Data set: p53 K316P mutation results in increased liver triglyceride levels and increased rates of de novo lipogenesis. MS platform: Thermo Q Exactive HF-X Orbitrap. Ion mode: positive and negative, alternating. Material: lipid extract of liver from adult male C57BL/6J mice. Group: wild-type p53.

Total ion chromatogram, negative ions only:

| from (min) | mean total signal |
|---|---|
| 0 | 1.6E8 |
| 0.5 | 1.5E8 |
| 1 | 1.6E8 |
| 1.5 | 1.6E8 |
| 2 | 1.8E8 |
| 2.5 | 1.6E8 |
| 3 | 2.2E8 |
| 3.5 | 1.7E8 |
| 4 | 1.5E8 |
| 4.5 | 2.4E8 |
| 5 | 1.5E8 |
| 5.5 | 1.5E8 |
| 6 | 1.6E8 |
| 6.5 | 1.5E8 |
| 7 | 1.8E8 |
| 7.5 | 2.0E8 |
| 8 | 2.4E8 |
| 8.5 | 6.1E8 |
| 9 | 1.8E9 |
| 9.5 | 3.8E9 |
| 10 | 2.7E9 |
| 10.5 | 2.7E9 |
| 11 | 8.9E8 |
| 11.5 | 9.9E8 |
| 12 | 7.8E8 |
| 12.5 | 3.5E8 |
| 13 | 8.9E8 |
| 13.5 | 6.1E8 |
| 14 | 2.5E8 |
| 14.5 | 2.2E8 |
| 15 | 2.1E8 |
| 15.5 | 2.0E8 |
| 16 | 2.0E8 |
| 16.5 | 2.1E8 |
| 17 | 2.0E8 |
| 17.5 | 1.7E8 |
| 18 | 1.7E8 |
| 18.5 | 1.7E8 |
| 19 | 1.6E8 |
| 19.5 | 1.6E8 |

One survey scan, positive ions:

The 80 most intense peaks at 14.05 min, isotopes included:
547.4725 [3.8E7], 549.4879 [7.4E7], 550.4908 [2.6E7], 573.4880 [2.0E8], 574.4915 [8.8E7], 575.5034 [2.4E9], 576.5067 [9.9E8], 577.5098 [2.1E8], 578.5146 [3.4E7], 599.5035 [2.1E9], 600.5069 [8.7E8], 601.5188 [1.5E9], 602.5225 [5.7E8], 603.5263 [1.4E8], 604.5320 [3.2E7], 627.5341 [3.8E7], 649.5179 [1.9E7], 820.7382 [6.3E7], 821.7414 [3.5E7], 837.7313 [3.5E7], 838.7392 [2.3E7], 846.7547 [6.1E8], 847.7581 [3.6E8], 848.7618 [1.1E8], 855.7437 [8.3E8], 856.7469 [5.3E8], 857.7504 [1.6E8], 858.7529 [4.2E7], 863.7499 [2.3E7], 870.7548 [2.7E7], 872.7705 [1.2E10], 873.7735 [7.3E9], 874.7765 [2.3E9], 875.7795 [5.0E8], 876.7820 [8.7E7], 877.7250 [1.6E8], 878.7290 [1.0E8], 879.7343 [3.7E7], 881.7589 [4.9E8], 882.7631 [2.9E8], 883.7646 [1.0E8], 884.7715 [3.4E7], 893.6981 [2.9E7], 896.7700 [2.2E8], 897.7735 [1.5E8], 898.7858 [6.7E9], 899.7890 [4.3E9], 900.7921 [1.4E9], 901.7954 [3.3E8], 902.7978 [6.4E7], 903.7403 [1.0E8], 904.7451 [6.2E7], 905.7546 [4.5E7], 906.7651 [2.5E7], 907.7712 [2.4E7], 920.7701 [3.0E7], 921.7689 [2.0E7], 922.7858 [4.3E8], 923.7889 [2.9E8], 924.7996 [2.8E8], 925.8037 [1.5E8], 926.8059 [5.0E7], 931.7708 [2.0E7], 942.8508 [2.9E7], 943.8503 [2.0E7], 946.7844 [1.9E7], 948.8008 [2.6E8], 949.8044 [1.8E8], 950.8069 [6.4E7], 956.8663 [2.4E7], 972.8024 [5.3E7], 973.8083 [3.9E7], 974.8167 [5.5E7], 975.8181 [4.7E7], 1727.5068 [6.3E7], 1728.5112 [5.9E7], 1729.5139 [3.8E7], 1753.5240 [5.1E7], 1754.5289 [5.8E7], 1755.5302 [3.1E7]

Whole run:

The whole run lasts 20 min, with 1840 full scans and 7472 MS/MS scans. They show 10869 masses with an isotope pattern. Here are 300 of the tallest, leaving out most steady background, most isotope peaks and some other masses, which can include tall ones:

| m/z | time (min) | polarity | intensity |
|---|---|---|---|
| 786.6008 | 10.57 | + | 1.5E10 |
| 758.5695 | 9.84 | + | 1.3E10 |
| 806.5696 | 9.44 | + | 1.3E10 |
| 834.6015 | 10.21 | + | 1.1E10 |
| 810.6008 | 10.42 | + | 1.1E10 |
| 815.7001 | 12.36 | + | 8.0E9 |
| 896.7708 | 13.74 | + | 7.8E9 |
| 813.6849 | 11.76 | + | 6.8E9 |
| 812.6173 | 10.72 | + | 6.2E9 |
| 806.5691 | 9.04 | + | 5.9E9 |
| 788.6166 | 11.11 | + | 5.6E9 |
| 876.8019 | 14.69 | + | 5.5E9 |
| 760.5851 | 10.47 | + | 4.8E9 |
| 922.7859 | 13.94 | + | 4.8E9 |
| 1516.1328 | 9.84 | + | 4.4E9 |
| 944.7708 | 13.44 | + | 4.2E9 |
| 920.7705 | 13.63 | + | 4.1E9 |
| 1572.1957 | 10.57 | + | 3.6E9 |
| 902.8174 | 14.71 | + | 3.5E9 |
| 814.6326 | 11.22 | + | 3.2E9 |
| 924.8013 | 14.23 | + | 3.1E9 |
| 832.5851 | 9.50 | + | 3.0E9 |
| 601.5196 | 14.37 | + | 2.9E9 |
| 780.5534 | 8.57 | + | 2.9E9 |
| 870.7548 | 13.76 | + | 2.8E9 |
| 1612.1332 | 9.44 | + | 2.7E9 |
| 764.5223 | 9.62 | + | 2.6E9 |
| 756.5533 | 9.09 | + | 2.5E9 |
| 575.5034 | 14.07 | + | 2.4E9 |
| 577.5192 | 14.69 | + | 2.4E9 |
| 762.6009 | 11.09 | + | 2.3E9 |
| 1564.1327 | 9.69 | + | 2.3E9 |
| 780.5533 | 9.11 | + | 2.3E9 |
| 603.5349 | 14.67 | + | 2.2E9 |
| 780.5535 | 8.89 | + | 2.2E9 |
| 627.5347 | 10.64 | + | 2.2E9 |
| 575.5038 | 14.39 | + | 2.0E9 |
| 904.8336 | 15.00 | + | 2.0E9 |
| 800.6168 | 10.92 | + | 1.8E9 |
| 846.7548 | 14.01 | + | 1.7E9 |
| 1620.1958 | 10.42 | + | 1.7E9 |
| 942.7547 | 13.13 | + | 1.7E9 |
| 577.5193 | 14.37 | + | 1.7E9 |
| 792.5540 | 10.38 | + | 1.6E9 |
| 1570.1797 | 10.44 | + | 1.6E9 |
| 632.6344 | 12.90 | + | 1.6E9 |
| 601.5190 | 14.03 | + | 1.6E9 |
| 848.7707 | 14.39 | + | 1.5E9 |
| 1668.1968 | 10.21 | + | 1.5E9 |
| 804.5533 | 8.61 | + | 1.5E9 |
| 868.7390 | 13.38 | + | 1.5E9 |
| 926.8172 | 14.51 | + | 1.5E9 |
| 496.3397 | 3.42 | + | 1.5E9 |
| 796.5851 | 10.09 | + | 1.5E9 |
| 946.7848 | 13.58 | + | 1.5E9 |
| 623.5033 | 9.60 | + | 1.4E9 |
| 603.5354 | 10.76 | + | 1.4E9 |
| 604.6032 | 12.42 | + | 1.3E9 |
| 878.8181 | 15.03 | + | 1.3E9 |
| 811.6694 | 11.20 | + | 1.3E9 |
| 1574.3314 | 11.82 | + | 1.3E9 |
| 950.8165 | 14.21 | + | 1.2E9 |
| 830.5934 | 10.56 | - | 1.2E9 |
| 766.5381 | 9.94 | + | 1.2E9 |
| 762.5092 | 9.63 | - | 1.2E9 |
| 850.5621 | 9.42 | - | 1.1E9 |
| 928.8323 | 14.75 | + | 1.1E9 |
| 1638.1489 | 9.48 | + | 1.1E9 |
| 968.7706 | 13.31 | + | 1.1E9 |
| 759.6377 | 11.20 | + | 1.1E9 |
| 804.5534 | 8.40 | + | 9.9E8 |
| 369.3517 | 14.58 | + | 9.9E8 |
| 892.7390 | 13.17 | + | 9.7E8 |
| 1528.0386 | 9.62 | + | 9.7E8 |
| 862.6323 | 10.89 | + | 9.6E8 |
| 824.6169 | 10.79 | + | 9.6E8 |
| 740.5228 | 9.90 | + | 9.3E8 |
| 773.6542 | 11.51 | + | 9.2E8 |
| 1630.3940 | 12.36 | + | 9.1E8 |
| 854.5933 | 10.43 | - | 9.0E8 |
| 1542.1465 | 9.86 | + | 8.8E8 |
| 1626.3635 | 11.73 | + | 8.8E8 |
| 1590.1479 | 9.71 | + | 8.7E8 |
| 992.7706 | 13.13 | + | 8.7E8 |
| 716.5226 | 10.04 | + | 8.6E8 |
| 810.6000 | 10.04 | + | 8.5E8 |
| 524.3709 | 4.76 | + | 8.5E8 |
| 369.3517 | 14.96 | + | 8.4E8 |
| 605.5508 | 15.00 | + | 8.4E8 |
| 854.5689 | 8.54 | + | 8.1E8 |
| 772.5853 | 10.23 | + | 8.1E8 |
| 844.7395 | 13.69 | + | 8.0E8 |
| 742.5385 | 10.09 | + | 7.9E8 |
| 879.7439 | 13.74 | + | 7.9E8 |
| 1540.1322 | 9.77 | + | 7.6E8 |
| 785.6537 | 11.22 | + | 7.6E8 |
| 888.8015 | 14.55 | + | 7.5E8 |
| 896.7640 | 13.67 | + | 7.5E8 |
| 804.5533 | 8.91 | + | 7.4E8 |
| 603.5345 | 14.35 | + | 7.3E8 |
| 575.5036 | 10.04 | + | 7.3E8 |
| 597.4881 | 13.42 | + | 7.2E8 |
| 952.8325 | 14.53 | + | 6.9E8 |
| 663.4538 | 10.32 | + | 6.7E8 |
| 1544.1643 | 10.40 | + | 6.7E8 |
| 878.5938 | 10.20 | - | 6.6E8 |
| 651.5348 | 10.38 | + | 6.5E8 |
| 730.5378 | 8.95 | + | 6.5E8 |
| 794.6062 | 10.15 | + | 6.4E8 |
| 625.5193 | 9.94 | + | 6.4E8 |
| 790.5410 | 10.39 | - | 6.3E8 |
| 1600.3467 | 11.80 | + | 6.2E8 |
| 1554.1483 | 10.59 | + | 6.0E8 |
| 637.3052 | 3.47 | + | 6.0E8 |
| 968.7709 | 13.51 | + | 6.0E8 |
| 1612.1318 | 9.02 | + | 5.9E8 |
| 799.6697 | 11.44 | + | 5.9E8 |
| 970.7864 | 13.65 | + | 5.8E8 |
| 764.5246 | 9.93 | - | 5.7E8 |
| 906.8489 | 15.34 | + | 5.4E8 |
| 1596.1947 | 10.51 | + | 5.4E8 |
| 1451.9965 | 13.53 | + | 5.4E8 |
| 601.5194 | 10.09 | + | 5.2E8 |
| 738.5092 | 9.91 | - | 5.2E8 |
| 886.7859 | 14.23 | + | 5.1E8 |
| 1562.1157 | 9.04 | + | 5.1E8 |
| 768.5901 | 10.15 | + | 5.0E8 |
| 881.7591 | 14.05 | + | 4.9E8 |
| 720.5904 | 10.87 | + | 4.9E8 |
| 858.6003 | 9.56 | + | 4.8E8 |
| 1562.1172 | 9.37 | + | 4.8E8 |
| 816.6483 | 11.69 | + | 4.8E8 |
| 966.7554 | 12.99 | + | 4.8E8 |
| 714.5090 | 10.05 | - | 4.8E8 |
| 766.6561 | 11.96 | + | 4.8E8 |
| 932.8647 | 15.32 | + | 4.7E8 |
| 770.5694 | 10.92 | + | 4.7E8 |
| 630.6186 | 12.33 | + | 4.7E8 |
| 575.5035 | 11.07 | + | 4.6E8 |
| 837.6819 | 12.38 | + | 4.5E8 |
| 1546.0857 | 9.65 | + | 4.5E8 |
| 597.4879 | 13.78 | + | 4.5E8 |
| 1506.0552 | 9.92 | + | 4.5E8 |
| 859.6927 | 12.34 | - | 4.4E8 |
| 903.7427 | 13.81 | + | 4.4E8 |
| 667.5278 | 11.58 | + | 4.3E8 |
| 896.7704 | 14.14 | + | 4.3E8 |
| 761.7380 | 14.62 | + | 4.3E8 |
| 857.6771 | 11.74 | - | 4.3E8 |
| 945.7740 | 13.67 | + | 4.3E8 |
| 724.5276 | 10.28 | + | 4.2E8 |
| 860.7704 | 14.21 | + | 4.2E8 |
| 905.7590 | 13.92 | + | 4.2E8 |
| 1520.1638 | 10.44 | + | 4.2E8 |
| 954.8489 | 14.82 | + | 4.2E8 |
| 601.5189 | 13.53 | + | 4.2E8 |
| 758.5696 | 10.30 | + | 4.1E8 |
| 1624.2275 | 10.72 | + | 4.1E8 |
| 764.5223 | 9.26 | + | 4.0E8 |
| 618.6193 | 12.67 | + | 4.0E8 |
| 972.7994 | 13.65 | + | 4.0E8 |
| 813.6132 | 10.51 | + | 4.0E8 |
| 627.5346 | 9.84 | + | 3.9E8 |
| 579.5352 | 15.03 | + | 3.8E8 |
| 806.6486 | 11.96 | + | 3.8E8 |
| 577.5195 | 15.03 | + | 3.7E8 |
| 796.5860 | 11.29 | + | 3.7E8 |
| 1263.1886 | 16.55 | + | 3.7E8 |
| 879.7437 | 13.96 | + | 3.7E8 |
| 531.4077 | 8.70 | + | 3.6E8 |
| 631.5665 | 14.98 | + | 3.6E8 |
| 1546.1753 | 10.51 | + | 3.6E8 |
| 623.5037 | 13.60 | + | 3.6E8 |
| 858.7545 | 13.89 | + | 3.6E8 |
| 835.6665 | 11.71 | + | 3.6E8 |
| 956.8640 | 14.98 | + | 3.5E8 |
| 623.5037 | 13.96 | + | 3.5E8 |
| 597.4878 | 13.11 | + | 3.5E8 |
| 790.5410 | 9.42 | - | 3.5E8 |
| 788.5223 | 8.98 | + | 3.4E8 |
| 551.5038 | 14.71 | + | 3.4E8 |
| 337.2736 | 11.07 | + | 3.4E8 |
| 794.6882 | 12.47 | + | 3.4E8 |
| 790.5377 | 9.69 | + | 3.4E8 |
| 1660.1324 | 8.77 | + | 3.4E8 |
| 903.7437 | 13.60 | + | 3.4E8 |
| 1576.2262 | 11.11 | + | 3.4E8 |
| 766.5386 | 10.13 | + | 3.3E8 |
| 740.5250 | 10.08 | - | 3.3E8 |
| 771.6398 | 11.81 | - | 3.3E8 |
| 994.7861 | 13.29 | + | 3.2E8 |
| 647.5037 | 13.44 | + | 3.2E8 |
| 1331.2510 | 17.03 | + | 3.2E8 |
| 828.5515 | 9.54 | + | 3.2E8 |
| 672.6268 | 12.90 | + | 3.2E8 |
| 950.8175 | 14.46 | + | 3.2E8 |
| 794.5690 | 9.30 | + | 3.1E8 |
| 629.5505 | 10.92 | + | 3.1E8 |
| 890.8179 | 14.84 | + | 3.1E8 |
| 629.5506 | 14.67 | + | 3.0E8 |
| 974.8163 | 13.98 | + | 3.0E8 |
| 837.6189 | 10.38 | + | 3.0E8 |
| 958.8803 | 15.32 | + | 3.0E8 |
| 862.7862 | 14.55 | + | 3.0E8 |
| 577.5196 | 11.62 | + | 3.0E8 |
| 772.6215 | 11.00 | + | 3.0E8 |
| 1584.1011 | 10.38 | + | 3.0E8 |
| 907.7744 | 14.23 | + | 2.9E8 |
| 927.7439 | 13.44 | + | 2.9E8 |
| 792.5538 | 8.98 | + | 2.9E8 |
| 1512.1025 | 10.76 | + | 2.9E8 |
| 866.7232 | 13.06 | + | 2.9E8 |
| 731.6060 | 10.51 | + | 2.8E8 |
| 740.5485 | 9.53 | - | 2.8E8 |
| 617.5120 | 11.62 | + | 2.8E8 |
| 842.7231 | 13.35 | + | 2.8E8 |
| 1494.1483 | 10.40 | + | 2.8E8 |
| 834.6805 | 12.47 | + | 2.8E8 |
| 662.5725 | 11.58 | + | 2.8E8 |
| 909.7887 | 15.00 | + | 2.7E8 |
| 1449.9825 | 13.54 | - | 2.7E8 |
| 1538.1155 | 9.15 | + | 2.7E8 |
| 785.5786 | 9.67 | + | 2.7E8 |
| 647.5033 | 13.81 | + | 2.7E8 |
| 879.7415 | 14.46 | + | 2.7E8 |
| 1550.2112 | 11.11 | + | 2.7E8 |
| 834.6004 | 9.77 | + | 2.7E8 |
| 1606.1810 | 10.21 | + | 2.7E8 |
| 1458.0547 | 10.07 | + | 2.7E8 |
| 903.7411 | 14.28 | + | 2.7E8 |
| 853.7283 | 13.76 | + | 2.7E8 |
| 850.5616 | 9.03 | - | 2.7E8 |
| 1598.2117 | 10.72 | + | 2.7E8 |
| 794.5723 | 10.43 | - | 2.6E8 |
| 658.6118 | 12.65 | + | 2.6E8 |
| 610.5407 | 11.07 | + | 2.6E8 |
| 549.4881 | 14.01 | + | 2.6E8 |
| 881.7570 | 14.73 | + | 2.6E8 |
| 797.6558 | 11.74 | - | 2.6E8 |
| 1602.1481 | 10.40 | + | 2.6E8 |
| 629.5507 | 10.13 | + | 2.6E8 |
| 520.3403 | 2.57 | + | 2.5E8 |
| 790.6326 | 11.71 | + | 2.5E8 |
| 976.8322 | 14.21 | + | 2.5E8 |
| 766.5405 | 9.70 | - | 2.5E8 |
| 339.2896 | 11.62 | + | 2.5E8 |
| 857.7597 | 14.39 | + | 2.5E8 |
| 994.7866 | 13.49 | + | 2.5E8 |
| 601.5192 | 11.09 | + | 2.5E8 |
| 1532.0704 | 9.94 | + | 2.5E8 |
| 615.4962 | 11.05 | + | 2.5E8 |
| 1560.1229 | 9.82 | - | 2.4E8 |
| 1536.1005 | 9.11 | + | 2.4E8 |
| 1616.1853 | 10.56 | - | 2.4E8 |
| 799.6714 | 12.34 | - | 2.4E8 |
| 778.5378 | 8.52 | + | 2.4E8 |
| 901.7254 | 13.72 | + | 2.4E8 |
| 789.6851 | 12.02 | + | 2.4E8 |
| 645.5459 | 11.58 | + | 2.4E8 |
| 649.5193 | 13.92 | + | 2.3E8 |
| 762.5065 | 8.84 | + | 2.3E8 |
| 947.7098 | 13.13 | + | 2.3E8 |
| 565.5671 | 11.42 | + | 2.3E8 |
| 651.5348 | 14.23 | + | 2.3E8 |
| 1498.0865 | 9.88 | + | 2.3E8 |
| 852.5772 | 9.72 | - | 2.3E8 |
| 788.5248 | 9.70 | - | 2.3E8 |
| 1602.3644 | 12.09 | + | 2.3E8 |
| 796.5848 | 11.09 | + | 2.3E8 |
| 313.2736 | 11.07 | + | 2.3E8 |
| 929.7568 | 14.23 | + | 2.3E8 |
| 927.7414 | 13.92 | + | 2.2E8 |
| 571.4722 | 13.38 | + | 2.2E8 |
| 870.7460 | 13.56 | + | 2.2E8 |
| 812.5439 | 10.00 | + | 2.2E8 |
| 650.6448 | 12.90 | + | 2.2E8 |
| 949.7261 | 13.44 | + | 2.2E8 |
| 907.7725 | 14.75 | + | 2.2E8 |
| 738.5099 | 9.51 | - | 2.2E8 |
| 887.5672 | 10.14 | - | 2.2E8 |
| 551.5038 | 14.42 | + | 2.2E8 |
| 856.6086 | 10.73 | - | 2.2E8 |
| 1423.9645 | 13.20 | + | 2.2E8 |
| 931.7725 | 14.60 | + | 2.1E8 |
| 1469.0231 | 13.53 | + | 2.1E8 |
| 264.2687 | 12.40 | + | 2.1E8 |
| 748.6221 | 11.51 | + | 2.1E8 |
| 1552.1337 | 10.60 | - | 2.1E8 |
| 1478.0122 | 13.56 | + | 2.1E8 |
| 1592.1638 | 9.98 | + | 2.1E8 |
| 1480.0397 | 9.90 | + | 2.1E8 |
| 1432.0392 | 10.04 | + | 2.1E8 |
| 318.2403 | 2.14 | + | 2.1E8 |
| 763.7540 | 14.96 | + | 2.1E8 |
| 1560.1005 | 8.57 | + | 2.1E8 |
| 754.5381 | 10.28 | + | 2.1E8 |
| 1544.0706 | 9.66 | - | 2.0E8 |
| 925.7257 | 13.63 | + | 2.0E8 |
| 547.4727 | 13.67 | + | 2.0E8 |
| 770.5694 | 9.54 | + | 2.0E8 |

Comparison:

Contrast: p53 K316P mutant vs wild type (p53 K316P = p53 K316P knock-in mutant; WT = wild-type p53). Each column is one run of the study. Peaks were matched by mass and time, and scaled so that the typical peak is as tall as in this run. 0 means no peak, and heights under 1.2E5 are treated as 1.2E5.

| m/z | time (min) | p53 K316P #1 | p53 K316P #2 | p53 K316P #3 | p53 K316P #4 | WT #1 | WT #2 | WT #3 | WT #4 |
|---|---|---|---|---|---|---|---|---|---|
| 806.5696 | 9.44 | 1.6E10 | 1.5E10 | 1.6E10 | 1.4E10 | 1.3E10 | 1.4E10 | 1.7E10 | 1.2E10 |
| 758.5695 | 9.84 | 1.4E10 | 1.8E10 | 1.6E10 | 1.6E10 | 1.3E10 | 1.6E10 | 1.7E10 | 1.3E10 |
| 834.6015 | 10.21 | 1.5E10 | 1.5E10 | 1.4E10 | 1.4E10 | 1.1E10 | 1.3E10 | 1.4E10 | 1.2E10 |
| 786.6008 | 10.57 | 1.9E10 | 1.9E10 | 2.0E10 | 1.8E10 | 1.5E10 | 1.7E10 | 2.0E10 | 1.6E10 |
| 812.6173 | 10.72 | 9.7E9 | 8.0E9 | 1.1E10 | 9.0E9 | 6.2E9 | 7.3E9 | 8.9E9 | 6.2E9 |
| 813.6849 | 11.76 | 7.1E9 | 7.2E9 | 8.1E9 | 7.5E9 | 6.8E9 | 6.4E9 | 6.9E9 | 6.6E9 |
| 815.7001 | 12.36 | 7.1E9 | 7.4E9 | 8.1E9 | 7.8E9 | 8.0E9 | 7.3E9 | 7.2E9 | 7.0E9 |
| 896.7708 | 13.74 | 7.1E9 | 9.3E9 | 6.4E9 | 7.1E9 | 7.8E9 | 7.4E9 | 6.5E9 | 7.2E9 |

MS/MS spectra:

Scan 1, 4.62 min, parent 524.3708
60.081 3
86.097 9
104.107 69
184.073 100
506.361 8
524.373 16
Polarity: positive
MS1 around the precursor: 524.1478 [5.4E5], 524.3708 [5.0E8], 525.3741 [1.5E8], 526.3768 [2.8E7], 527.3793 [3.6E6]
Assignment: Lipid: LPC 18:0 (C26H54NO7P, [M+H]+).
Assigned peaks: 524.373 = C26H55NO7P+ (precursor); 506.361 = C26H53NO6P+; 184.073 = C5H15NO4P+; 104.107 = C5H14NO+; 86.097 = C5H12N+

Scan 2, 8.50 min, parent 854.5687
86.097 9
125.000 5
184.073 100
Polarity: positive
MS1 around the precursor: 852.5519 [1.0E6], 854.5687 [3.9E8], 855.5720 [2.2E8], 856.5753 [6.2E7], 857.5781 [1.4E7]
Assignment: Fragments are those of a phosphatidylcholine. Mass fits PC 42:10, C50H80NO8P, as [M+H]+.
Assigned peaks: 184.073 = C5H15NO4P+; 125.000 = C2H6O4P+; 86.097 = C5H12N+

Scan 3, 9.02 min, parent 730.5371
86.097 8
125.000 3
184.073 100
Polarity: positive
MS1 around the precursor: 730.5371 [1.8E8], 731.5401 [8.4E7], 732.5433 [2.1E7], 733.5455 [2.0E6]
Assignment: [M+H]+ of PC 32:2, C40H76NO8P (rule-based lipid annotation).
Assigned peaks: 184.073 = C5H15NO4P+; 86.097 = C5H12N+

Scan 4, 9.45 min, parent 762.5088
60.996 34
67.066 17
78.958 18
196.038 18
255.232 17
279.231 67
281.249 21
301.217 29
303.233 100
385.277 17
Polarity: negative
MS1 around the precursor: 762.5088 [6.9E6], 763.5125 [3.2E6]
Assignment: phosphatidylethanolamine; PE 18:1_20:5; C43H74NO8P; [M-H]-. Double-bond positions are not determined.
Assigned peaks: 385.277 = C25H37O3-; 301.217 = C20H29O2-; 281.249 = C18H33O2-; 196.038 = C9H8O5-•

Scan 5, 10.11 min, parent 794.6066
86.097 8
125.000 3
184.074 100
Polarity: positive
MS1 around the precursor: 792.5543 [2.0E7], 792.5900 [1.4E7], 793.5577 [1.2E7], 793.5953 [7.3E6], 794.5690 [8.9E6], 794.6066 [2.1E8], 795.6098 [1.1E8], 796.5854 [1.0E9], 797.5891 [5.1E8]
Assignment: Level 3: PC O-38:5 | C46H84NO7P | [M+H]+.
Assigned peaks: 184.074 = C5H15NO4P+; 86.097 = C5H12N+

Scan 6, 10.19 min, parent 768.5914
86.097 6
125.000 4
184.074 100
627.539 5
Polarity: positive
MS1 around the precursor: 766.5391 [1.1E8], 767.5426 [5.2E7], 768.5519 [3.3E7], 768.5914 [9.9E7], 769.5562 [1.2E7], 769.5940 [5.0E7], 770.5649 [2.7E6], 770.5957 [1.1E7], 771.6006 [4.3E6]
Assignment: [M+H]+ of PC O-36:4, C44H82NO7P (rule-based lipid annotation).
Assigned peaks: 627.539 = C41H71O4+; 184.074 = C5H15NO4P+; 86.097 = C5H12N+

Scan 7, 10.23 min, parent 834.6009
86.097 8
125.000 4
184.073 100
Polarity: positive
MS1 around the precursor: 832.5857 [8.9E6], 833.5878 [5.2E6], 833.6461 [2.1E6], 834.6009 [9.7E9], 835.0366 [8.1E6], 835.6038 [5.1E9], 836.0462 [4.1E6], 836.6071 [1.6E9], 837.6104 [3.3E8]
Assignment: [M+H]+ of PC 40:6, C48H84NO8P.
Assigned peaks: 184.073 = C5H15NO4P+; 86.097 = C5H12N+

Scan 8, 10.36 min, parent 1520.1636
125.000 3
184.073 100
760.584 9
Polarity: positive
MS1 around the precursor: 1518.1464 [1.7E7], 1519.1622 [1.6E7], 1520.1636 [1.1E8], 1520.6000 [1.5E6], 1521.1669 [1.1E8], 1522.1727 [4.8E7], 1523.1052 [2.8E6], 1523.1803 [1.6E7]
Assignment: Likely the lipid PC 34:1 (C42H82NO8P, [2M+H]+). This ion alone may not settle the call.
Assigned peaks: 184.073 = C5H15NO4P+

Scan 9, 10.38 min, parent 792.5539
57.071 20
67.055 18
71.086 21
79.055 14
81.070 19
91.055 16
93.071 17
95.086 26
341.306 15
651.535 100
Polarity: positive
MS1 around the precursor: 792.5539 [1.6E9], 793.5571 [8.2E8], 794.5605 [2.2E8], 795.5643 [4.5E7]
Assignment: Level 3: PE 40:6 | C45H78NO8P | [M+H]+.
Assigned peaks: 341.306 = C21H41O3+; 95.086 = C7H11+; 93.071 = C7H9+; 91.055 = C7H7+; 81.070 = C6H9+; 79.055 = C6H7+; 71.086 = C5H11+; 67.055 = C5H7+; 57.071 = C4H9+

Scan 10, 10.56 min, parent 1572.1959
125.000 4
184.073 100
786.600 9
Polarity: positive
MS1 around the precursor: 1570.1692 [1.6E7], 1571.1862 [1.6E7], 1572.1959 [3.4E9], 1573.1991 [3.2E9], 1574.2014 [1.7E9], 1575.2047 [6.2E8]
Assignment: [2M+H]+ of PC 36:2, C44H84NO8P. This ion alone may not settle the call.
Assigned peaks: 184.073 = C5H15NO4P+

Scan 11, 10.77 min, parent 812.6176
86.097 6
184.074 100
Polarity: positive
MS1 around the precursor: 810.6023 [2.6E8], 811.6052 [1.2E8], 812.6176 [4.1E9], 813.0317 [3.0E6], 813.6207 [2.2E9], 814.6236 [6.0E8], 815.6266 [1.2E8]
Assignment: PC 38:3, C46H86NO8P, [M+H]+; phosphatidylcholine by its class-specific fragments.
Assigned peaks: 184.074 = C5H15NO4P+; 86.097 = C5H12N+

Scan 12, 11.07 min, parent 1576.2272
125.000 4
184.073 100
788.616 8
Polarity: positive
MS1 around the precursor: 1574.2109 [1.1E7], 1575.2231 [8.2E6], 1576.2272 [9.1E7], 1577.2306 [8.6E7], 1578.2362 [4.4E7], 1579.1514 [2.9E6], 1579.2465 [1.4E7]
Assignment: Likely the lipid PC 36:1 (C44H86NO8P, [2M+H]+). This ion alone may not settle the call.
Assigned peaks: 184.073 = C5H15NO4P+

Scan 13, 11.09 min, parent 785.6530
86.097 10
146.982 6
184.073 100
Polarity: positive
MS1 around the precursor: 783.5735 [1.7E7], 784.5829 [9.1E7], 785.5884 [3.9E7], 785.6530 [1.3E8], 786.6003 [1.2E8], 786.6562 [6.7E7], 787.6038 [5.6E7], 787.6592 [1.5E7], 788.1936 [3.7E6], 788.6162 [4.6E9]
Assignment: [M+H]+ of SM 40:2;O2, C45H89N2O6P.
Assigned peaks: 184.073 = C5H15NO4P+; 86.097 = C5H12N+

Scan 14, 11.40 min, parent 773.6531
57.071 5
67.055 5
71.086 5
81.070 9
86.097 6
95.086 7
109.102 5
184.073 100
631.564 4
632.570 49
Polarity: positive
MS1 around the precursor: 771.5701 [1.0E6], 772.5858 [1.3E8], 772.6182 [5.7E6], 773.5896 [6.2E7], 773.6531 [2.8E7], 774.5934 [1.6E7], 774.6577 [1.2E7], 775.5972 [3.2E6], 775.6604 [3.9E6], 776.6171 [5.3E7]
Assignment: [M+H]+ of SM 39:1;O2, C44H89N2O6P.
Assigned peaks: 184.073 = C5H15NO4P+; 109.102 = C8H13+; 95.086 = C7H11+; 86.097 = C5H12N+; 81.070 = C6H9+; 71.086 = C5H11+; 67.055 = C5H7+; 57.071 = C4H9+

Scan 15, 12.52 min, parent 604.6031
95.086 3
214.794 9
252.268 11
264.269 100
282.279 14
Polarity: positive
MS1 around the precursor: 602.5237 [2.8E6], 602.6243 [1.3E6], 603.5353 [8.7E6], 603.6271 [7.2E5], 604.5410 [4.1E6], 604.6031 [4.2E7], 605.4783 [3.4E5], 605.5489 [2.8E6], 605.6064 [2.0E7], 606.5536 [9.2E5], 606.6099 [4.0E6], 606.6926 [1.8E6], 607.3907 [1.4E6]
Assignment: ceramide; Cer 18:1;O2/22:0; C40H79NO3; [M+H-H2O]+.
Assigned peaks: 282.279 = C18H36NO+; 264.269 = C18H34N+

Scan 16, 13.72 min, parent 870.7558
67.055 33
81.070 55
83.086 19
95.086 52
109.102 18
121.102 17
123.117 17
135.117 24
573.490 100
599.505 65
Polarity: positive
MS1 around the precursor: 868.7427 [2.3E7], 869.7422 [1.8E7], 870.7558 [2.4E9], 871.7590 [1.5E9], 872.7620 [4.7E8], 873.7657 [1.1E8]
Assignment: Level 3: TG 52:5 | C55H96O6 | [M+NH4]+.
Assigned peaks: 599.505 = C39H67O4+; 573.490 = C37H65O4+; 135.117 = C10H15+; 123.117 = C9H15+; 121.102 = C9H13+; 109.102 = C8H13+; 95.086 = C7H11+; 83.086 = C6H11+; 81.070 = C6H9+; 67.055 = C5H7+

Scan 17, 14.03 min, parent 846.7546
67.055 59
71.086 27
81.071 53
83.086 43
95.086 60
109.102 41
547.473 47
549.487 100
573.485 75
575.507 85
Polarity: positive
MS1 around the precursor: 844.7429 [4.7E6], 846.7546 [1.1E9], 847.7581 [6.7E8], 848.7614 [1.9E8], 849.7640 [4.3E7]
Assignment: Level 3: TG 50:3 | C53H96O6 | [M+NH4]+.
Assigned peaks: 575.507 = C37H67O4+; 547.473 = C35H63O4+; 109.102 = C8H13+; 95.086 = C7H11+; 83.086 = C6H11+; 81.071 = C6H9+; 71.086 = C5H11+; 67.055 = C5H7+

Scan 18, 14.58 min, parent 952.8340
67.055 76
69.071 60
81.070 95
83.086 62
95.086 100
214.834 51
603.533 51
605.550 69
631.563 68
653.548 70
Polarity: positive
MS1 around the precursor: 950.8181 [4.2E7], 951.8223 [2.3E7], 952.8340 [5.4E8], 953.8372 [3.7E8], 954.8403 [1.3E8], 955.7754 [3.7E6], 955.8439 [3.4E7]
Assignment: triacylglycerol; TG 58:6; C61H106O6; [M+NH4]+.
Assigned peaks: 95.086 = C7H11+; 83.086 = C6H11+; 81.070 = C6H9+; 69.071 = C5H9+; 67.055 = C5H7+

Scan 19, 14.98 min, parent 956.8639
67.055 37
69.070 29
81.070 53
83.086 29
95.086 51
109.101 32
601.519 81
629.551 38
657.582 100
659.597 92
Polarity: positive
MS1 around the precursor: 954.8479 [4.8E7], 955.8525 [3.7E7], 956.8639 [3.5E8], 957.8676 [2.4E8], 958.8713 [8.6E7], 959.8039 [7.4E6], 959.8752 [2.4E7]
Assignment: Lipid: TG 58:4 (C61H110O6, [M+NH4]+).
Assigned peaks: 657.582 = C43H77O4+; 629.551 = C41H73O4+; 601.519 = C39H69O4+; 109.101 = C8H13+; 95.086 = C7H11+; 83.086 = C6H11+; 81.070 = C6H9+; 69.070 = C5H9+; 67.055 = C5H7+

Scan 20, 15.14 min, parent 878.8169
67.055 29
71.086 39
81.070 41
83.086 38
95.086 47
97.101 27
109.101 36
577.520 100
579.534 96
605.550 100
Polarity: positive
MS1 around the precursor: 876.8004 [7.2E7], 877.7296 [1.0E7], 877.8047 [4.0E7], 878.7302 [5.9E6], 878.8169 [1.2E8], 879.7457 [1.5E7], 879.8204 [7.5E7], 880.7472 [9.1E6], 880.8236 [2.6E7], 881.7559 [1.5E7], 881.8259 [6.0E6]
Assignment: triacylglycerol; TG 52:1; C55H104O6; [M+NH4]+.
Assigned peaks: 605.550 = C39H73O4+; 577.520 = C37H69O4+; 109.101 = C8H13+; 97.101 = C7H13+; 95.086 = C7H11+; 83.086 = C6H11+; 81.070 = C6H9+; 71.086 = C5H11+; 67.055 = C5H7+

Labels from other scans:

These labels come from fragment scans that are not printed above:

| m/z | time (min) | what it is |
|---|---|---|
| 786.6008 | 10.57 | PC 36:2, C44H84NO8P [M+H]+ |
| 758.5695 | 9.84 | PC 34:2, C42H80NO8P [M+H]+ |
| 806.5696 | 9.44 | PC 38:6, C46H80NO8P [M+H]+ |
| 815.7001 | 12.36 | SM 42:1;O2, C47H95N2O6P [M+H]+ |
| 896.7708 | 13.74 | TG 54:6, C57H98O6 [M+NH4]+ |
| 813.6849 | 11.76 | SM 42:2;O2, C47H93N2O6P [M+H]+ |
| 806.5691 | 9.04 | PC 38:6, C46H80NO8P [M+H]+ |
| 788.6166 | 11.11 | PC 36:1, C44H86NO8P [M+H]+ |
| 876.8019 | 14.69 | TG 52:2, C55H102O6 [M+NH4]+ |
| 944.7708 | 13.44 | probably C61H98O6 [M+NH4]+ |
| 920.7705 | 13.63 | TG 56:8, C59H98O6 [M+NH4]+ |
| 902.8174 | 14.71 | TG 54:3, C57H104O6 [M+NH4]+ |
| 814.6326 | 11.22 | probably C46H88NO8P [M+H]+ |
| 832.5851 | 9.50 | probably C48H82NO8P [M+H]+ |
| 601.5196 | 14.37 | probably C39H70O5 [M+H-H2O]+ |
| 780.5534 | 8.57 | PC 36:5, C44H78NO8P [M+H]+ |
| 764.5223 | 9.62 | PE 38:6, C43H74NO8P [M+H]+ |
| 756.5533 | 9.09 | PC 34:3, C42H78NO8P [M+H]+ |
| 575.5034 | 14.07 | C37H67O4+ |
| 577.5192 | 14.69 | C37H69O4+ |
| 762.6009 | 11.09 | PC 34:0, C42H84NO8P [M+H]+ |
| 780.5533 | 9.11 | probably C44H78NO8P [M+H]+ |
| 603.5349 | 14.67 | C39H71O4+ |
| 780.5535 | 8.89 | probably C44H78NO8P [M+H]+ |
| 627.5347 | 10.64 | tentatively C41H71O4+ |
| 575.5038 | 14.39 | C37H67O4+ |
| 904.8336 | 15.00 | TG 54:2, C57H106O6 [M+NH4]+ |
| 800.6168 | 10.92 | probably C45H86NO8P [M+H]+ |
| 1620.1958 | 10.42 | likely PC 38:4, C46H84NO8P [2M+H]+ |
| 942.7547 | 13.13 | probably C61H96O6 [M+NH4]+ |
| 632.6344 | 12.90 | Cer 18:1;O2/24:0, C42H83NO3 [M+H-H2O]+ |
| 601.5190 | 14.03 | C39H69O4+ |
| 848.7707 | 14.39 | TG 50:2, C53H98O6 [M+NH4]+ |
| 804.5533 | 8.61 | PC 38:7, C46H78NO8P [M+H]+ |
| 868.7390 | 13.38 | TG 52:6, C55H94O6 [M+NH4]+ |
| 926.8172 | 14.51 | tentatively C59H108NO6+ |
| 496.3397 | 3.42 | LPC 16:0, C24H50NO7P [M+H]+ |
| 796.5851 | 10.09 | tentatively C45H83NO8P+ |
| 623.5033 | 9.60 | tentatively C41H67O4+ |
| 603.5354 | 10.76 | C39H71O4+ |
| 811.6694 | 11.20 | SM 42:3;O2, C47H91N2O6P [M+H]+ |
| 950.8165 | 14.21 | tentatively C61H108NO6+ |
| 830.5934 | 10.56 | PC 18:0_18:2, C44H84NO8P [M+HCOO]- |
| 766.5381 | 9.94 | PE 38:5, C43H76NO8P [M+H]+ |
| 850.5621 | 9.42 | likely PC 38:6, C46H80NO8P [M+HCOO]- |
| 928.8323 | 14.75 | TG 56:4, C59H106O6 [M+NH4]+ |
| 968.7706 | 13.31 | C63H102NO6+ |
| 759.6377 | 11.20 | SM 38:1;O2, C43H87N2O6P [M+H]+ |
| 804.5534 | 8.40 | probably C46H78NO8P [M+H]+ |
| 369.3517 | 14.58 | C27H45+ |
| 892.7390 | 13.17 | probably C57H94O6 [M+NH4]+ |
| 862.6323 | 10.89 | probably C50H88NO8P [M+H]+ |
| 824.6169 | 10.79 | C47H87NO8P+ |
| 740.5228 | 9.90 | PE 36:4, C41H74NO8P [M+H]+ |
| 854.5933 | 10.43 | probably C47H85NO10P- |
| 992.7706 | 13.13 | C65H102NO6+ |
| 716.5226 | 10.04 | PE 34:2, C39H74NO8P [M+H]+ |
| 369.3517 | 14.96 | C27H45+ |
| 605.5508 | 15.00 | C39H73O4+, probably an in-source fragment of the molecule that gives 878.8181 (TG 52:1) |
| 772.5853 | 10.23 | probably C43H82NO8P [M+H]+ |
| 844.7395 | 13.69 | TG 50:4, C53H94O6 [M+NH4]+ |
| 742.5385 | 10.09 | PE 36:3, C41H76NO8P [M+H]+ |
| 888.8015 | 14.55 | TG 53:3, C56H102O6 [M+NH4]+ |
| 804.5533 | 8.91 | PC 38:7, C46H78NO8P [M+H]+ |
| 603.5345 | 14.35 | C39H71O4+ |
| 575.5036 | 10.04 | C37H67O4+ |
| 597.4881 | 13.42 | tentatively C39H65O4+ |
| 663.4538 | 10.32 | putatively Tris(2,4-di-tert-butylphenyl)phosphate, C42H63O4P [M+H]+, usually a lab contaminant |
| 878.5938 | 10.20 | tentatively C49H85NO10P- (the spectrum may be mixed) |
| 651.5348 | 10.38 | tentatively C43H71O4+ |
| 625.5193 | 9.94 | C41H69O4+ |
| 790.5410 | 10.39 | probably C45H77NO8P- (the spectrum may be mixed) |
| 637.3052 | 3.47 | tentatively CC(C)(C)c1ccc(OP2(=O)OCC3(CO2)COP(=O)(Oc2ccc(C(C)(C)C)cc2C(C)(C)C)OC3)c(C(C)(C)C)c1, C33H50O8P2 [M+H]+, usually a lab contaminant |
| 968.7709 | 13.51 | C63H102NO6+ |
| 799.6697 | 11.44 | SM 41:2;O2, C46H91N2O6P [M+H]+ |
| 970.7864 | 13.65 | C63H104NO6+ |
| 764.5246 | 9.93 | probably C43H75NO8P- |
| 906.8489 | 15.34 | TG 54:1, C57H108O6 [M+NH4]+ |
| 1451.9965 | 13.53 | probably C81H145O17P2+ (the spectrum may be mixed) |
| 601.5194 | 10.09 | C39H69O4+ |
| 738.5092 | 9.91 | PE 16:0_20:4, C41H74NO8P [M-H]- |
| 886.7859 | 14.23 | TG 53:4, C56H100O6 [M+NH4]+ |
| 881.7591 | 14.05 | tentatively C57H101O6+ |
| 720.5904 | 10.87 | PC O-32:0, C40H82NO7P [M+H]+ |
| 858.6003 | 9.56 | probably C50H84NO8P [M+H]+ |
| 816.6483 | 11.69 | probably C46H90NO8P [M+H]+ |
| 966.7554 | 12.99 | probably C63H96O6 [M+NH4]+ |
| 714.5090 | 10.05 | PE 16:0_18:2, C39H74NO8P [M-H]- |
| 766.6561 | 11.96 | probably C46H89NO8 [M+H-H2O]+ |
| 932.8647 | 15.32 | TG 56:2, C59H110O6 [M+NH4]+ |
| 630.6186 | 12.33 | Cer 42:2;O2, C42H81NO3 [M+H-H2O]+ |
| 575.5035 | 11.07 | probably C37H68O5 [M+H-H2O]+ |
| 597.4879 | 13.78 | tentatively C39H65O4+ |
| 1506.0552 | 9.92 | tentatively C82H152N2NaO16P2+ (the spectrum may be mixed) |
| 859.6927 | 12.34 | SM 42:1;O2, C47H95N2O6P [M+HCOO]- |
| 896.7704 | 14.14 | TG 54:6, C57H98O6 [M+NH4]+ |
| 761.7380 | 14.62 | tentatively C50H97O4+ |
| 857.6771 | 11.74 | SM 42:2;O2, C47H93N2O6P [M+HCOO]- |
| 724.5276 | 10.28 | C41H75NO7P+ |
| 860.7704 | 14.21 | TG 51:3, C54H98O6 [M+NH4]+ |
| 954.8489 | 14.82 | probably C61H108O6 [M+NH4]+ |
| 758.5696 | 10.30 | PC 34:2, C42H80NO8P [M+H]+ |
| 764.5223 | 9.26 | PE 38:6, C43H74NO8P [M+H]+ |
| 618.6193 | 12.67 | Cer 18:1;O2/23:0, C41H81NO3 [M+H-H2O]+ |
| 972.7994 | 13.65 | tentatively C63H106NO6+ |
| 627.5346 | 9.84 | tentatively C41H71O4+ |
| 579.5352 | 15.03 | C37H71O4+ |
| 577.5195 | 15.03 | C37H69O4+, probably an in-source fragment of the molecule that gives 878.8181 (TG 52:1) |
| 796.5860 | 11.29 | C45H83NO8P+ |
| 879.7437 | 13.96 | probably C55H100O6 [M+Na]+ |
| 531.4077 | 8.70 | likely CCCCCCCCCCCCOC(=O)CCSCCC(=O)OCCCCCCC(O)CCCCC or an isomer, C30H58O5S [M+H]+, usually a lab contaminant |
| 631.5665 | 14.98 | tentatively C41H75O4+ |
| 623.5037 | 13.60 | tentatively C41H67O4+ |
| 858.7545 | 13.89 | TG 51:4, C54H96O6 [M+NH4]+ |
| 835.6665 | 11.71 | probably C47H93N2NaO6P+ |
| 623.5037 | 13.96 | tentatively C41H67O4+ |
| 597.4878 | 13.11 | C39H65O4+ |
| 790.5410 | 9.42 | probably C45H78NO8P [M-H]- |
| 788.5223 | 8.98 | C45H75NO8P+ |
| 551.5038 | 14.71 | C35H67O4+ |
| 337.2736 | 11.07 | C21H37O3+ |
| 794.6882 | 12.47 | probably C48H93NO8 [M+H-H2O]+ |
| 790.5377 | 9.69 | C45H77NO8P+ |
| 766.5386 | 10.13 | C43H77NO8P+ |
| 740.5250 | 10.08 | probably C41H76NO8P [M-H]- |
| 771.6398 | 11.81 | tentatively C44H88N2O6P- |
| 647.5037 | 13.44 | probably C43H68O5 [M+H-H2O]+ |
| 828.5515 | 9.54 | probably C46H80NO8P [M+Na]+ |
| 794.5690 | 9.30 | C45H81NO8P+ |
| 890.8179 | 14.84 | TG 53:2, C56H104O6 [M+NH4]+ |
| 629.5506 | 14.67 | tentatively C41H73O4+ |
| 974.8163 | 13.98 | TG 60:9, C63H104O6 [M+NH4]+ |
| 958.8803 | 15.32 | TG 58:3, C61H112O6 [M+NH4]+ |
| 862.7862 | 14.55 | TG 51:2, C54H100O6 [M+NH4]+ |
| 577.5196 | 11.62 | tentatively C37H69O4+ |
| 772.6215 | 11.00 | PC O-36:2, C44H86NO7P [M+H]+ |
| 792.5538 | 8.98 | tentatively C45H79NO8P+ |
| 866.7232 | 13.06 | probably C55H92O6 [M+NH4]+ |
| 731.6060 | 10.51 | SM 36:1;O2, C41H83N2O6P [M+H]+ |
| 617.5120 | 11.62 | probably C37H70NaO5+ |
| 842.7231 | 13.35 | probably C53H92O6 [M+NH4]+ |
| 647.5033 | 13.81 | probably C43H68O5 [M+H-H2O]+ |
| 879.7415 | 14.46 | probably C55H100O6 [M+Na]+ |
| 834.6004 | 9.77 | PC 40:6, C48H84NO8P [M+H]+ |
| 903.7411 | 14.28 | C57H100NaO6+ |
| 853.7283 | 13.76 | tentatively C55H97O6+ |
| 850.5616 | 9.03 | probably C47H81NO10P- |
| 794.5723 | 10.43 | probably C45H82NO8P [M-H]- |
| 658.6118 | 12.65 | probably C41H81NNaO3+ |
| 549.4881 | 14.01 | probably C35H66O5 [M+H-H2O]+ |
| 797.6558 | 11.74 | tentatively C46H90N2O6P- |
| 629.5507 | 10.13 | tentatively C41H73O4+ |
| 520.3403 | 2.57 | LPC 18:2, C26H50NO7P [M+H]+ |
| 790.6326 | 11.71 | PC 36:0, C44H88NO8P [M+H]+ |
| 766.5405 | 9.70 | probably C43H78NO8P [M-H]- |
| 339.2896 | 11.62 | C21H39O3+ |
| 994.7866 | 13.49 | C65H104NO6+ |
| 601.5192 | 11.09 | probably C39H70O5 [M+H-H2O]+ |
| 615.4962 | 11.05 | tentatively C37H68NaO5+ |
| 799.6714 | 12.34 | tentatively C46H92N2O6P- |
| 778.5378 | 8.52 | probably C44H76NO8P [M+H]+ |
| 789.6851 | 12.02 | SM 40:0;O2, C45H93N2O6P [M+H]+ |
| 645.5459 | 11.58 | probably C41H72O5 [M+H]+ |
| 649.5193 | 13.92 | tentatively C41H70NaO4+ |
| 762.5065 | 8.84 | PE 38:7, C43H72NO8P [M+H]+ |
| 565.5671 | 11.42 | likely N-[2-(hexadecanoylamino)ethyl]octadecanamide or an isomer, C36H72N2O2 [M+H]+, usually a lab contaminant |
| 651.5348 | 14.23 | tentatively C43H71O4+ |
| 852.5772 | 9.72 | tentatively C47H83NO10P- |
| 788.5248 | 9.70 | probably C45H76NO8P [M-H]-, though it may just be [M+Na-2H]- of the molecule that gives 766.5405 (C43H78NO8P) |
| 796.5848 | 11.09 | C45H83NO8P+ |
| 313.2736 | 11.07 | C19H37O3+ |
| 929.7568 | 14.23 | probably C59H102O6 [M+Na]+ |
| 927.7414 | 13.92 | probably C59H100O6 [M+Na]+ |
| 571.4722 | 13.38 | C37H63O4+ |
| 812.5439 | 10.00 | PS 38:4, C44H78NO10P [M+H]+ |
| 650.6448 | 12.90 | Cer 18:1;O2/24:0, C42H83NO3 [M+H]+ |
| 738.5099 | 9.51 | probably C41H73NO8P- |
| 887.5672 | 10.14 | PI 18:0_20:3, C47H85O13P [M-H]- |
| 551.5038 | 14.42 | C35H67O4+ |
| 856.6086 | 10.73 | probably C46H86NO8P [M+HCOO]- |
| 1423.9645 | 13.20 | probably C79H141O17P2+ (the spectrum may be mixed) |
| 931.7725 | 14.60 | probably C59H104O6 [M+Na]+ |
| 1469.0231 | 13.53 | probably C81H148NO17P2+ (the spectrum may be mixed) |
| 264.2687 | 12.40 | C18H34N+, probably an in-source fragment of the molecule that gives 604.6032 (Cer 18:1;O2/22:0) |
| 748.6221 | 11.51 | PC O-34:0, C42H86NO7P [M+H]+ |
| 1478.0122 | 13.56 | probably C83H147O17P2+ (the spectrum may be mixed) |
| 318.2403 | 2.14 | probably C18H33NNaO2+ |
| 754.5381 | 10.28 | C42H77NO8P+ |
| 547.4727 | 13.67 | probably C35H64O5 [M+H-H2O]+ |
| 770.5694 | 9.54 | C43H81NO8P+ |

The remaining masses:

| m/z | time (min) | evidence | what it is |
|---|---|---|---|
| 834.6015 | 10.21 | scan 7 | PC 40:6, C48H84NO8P [M+H]+ |
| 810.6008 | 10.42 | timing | probably [M+H]+ of the molecule that gives 1620.1958 (likely PC 38:4) |
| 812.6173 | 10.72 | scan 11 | PC 38:3, C46H86NO8P [M+H]+ |
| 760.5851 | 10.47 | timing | probably [M+H]+ of the molecule that gives 1520.1638 (likely PC 34:1) |
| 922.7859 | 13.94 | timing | probably [M+NH4]+ of the molecule that gives 927.7414 (C59H100O6) |
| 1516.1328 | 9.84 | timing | probably [2M+H]+ of the molecule that gives 758.5695 (PC 34:2) |
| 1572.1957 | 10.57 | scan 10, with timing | probably [2M+H]+ of the molecule that gives 786.6008 (PC 36:2) |
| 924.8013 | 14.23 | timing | probably [M+NH4]+ of the molecule that gives 929.7568 (C59H102O6) |
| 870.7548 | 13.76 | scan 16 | TG 52:5, C55H96O6 [M+NH4]+ |
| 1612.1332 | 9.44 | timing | probably [2M+H]+ of the molecule that gives 806.5696 (PC 38:6) |
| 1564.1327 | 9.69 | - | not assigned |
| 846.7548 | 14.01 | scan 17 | TG 50:3, C53H96O6 [M+NH4]+ |
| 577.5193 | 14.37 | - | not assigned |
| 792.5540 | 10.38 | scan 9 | PE 40:6, C45H78NO8P [M+H]+ |
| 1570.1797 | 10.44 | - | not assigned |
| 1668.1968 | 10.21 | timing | probably [2M+H]+ of the molecule that gives 834.6015 (PC 40:6) |
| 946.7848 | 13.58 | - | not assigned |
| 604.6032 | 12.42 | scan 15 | Cer 18:1;O2/22:0, C40H79NO3 [M+H-H2O]+ |
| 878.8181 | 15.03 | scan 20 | TG 52:1, C55H104O6 [M+NH4]+ |
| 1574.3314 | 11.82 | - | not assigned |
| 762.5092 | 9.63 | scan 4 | PE 18:1_20:5, C43H74NO8P [M-H]- |
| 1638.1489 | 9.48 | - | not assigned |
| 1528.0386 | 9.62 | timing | probably [2M+H]+ of the molecule that gives 764.5223 (PE 38:6) |
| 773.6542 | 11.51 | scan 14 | SM 39:1;O2, C44H89N2O6P [M+H]+ |
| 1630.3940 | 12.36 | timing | probably [2M+H]+ of the molecule that gives 815.7001 (SM 42:1;O2) |
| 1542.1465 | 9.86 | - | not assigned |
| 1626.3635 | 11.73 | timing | probably [2M+H]+ of the molecule that gives 813.6849 (SM 42:2;O2) |
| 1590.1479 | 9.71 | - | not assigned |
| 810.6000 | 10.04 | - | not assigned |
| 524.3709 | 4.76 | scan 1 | LPC 18:0, C26H54NO7P [M+H]+ |
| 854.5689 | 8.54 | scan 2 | PC 42:10, C50H80NO8P [M+H]+ |
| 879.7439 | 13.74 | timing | probably [M+H]+ of the molecule that gives 896.7708 (TG 54:6) |
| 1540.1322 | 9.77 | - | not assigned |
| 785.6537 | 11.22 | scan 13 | SM 40:2;O2, C45H89N2O6P [M+H]+ |
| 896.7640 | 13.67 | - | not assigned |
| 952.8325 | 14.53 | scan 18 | TG 58:6, C61H106O6 [M+NH4]+ |
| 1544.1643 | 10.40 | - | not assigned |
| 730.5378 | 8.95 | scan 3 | PC 32:2, C40H76NO8P [M+H]+ |
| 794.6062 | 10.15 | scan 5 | PC O-38:5, C46H84NO7P [M+H]+ |
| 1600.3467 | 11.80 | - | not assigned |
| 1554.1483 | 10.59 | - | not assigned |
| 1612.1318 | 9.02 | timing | probably [2M+H]+ of the molecule that gives 806.5691 (PC 38:6) |
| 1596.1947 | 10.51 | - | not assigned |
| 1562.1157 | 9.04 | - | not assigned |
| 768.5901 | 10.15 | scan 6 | PC O-36:4, C44H82NO7P [M+H]+ |
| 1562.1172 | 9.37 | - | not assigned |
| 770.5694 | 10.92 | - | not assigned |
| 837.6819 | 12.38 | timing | probably [M+Na]+ of the molecule that gives 815.7001 (SM 42:1;O2) |
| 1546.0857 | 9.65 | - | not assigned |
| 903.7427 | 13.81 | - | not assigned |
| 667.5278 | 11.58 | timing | probably [M+Na]+ of the molecule that gives 645.5459 (C41H72O5) |
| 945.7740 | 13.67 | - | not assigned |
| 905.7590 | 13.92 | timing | probably [M+H]+ of the molecule that gives 927.7414 (C59H100O6) |
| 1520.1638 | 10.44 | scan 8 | likely PC 34:1, C42H82NO8P [2M+H]+ |
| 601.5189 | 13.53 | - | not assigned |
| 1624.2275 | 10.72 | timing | probably [2M+H]+ of the molecule that gives 812.6173 (PC 38:3) |
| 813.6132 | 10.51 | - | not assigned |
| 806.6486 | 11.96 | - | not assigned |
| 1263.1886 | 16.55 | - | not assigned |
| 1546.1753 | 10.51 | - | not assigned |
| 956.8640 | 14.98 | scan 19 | TG 58:4, C61H110O6 [M+NH4]+ |
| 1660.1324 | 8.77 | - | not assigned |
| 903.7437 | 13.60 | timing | probably [M+H]+ of the molecule that gives 920.7705 (TG 56:8) |
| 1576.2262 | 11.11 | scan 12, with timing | probably [2M+H]+ of the molecule that gives 788.6166 (PC 36:1) |
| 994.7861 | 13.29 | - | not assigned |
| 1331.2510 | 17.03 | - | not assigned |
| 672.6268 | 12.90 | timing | probably [M+Na]+ of the molecule that gives 650.6448 (Cer 18:1;O2/24:0) |
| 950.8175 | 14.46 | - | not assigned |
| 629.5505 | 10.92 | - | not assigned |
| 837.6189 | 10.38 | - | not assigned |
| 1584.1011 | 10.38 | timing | probably [2M+H]+ of the molecule that gives 792.5540 (PE 40:6) |
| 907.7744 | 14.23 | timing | probably [M+H]+ of the molecule that gives 929.7568 (C59H102O6) |
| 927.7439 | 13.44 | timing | probably [M+H]+ of the molecule that gives 944.7708 (C61H98O6) |
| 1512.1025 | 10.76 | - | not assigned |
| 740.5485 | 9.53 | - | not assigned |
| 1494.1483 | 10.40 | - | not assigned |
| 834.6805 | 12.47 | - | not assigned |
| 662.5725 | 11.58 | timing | probably [M+NH4]+ of the molecule that gives 645.5459 (C41H72O5) |
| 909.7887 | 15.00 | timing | probably [M+Na]+ of the molecule that gives 904.8336 (TG 54:2) |
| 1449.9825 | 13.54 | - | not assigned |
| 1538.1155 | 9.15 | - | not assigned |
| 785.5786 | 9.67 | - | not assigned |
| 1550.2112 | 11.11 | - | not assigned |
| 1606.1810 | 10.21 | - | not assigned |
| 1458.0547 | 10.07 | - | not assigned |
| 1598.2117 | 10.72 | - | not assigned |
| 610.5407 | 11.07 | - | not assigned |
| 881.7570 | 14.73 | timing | probably [M+Na]+ of the molecule that gives 876.8019 (TG 52:2) |
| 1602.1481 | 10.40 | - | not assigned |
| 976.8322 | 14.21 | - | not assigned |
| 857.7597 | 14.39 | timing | probably [M+H]+ of the molecule that gives 879.7415 (C55H100O6) |
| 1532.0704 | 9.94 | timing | probably [2M+H]+ of the molecule that gives 766.5381 (PE 38:5) |
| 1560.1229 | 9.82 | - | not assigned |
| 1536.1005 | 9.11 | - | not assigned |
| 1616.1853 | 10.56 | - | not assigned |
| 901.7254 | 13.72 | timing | probably [M+Na]+ of the molecule that gives 896.7708 (TG 54:6) |
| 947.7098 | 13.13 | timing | probably [M+Na]+ of the molecule that gives 942.7547 (C61H96O6) |
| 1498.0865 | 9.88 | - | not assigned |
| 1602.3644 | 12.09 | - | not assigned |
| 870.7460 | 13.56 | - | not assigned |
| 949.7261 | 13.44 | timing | probably [M+Na]+ of the molecule that gives 944.7708 (C61H98O6) |
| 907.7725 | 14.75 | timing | probably [M+Na]+ of the molecule that gives 902.8174 (TG 54:3) |
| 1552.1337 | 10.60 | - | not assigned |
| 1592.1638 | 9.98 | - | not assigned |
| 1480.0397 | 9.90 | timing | probably [2M+H]+ of the molecule that gives 740.5228 (PE 36:4) |
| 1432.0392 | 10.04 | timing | probably [2M+H]+ of the molecule that gives 716.5226 (PE 34:2) |
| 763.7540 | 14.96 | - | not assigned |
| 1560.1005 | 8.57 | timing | probably [2M+H]+ of the molecule that gives 780.5534 (PC 36:5) |
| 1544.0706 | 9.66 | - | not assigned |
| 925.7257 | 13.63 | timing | probably [M+Na]+ of the molecule that gives 920.7705 (TG 56:8) |

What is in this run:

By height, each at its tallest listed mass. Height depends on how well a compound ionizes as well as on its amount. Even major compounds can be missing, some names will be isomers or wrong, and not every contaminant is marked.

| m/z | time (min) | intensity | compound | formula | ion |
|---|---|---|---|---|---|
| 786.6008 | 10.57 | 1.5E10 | PC 36:2 | C44H84NO8P | [M+H]+ |
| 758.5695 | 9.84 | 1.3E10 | PC 34:2 | C42H80NO8P | [M+H]+ |
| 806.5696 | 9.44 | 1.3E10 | PC 38:6 | C46H80NO8P | [M+H]+ |
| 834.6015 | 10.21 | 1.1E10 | PC 40:6 | C48H84NO8P | [M+H]+ |
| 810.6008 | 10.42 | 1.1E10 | likely PC 38:4 | C46H84NO8P | probably [M+H]+ |
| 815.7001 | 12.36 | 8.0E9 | SM 42:1;O2 | C47H95N2O6P | [M+H]+ |
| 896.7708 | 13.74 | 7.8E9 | TG 54:6 | C57H98O6 | [M+NH4]+ |
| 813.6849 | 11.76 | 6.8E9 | SM 42:2;O2 | C47H93N2O6P | [M+H]+ |
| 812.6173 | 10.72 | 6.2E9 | PC 38:3 | C46H86NO8P | [M+H]+ |
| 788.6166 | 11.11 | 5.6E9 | PC 36:1 | C44H86NO8P | [M+H]+ |
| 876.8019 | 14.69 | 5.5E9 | TG 52:2 | C55H102O6 | [M+NH4]+ |
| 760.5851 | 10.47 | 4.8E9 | likely PC 34:1 | C42H82NO8P | probably [M+H]+ |
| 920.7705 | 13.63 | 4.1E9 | TG 56:8 | C59H98O6 | [M+NH4]+ |
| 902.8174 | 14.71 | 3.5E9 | TG 54:3 | C57H104O6 | [M+NH4]+ |
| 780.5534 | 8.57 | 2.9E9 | PC 36:5 | C44H78NO8P | [M+H]+ |
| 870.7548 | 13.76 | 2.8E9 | TG 52:5 | C55H96O6 | [M+NH4]+ |
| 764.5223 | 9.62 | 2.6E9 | PE 38:6 | C43H74NO8P | [M+H]+ |
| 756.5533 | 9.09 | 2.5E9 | PC 34:3 | C42H78NO8P | [M+H]+ |
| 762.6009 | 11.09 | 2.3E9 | PC 34:0 | C42H84NO8P | [M+H]+ |
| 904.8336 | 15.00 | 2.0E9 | TG 54:2 | C57H106O6 | [M+NH4]+ |
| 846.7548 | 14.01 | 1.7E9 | TG 50:3 | C53H96O6 | [M+NH4]+ |
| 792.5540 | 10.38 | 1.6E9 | PE 40:6 | C45H78NO8P | [M+H]+ |
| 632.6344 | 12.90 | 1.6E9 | Cer 18:1;O2/24:0 | C42H83NO3 | [M+H-H2O]+ |
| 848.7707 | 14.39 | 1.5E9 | TG 50:2 | C53H98O6 | [M+NH4]+ |
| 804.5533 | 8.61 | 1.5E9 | PC 38:7 | C46H78NO8P | [M+H]+ |
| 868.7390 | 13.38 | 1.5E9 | TG 52:6 | C55H94O6 | [M+NH4]+ |
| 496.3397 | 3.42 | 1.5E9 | LPC 16:0 | C24H50NO7P | [M+H]+ |
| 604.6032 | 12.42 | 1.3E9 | Cer 18:1;O2/22:0 | C40H79NO3 | [M+H-H2O]+ |
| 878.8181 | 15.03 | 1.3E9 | TG 52:1 | C55H104O6 | [M+NH4]+ |
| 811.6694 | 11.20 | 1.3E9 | SM 42:3;O2 | C47H91N2O6P | [M+H]+ |
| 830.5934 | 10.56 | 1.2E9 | PC 18:0_18:2 | C44H84NO8P | [M+HCOO]- |
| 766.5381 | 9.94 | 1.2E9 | PE 38:5 | C43H76NO8P | [M+H]+ |
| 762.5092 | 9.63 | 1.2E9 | PE 18:1_20:5 | C43H74NO8P | [M-H]- |
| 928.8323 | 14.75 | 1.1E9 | TG 56:4 | C59H106O6 | [M+NH4]+ |
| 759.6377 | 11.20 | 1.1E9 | SM 38:1;O2 | C43H87N2O6P | [M+H]+ |
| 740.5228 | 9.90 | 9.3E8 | PE 36:4 | C41H74NO8P | [M+H]+ |
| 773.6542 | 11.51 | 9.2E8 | SM 39:1;O2 | C44H89N2O6P | [M+H]+ |
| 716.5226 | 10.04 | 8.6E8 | PE 34:2 | C39H74NO8P | [M+H]+ |
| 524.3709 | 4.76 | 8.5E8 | LPC 18:0 | C26H54NO7P | [M+H]+ |
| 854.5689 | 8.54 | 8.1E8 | PC 42:10 | C50H80NO8P | [M+H]+ |
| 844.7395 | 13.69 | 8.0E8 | TG 50:4 | C53H94O6 | [M+NH4]+ |
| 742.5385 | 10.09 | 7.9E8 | PE 36:3 | C41H76NO8P | [M+H]+ |
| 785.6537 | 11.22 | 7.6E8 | SM 40:2;O2 | C45H89N2O6P | [M+H]+ |
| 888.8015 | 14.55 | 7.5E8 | TG 53:3 | C56H102O6 | [M+NH4]+ |
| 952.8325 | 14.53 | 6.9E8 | TG 58:6 | C61H106O6 | [M+NH4]+ |
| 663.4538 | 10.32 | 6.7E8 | putatively Tris(2,4-di-tert-butylphenyl)phosphate, usually a lab contaminant | C42H63O4P | [M+H]+ |
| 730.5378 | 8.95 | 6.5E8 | PC 32:2 | C40H76NO8P | [M+H]+ |
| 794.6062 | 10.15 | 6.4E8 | PC O-38:5 | C46H84NO7P | [M+H]+ |
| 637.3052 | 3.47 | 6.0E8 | tentatively CC(C)(C)c1ccc(OP2(=O)OCC3(CO2)COP(=O)(Oc2ccc(C(C)(C)C)cc2C(C)(C)C)OC3)c(C(C)(C)C)c1, usually a lab contaminant | C33H50O8P2 | [M+H]+ |
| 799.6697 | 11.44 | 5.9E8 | SM 41:2;O2 | C46H91N2O6P | [M+H]+ |
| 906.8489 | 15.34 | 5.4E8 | TG 54:1 | C57H108O6 | [M+NH4]+ |
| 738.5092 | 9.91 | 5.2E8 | PE 16:0_20:4 | C41H74NO8P | [M-H]- |
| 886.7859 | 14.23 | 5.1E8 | TG 53:4 | C56H100O6 | [M+NH4]+ |
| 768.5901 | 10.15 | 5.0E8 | PC O-36:4 | C44H82NO7P | [M+H]+ |
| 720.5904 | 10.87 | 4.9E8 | PC O-32:0 | C40H82NO7P | [M+H]+ |
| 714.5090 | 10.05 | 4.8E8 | PE 16:0_18:2 | C39H74NO8P | [M-H]- |
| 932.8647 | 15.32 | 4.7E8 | TG 56:2 | C59H110O6 | [M+NH4]+ |
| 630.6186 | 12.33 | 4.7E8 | Cer 42:2;O2 | C42H81NO3 | [M+H-H2O]+ |
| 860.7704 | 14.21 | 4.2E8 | TG 51:3 | C54H98O6 | [M+NH4]+ |
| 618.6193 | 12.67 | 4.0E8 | Cer 18:1;O2/23:0 | C41H81NO3 | [M+H-H2O]+ |
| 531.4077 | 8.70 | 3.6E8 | likely CCCCCCCCCCCCOC(=O)CCSCCC(=O)OCCCCCCC(O)CCCCC or an isomer, usually a lab contaminant | C30H58O5S | [M+H]+ |
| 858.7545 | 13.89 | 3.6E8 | TG 51:4 | C54H96O6 | [M+NH4]+ |
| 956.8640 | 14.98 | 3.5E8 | TG 58:4 | C61H110O6 | [M+NH4]+ |
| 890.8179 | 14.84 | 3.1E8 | TG 53:2 | C56H104O6 | [M+NH4]+ |
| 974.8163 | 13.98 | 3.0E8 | TG 60:9 | C63H104O6 | [M+NH4]+ |

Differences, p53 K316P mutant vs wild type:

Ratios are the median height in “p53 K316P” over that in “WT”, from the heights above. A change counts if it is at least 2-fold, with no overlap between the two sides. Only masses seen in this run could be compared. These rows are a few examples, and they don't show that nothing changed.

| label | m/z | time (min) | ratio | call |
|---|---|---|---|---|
| PC 38:3, C46H86NO8P [M+H]+ | 812.6173 | 10.72 | 1.4 | no clear difference |
| PC 40:6, C48H84NO8P [M+H]+ | 834.6015 | 10.21 | 1.2 | no clear difference |
| PC 36:2, C44H84NO8P [M+H]+ | 786.6008 | 10.57 | 1.2 | no clear difference |
| PC 38:6, C46H80NO8P [M+H]+ | 806.5696 | 9.44 | 1.1 | no clear difference |
| PC 34:2, C42H80NO8P [M+H]+ | 758.5695 | 9.84 | 1.1 | no clear difference |
| SM 42:2;O2, C47H93N2O6P [M+H]+ | 813.6849 | 11.76 | 1.1 | no clear difference |
| SM 42:1;O2, C47H95N2O6P [M+H]+ | 815.7001 | 12.36 | 1 | no clear difference |
| TG 54:6, C57H98O6 [M+NH4]+ | 896.7708 | 13.74 | 0.97 | no clear difference |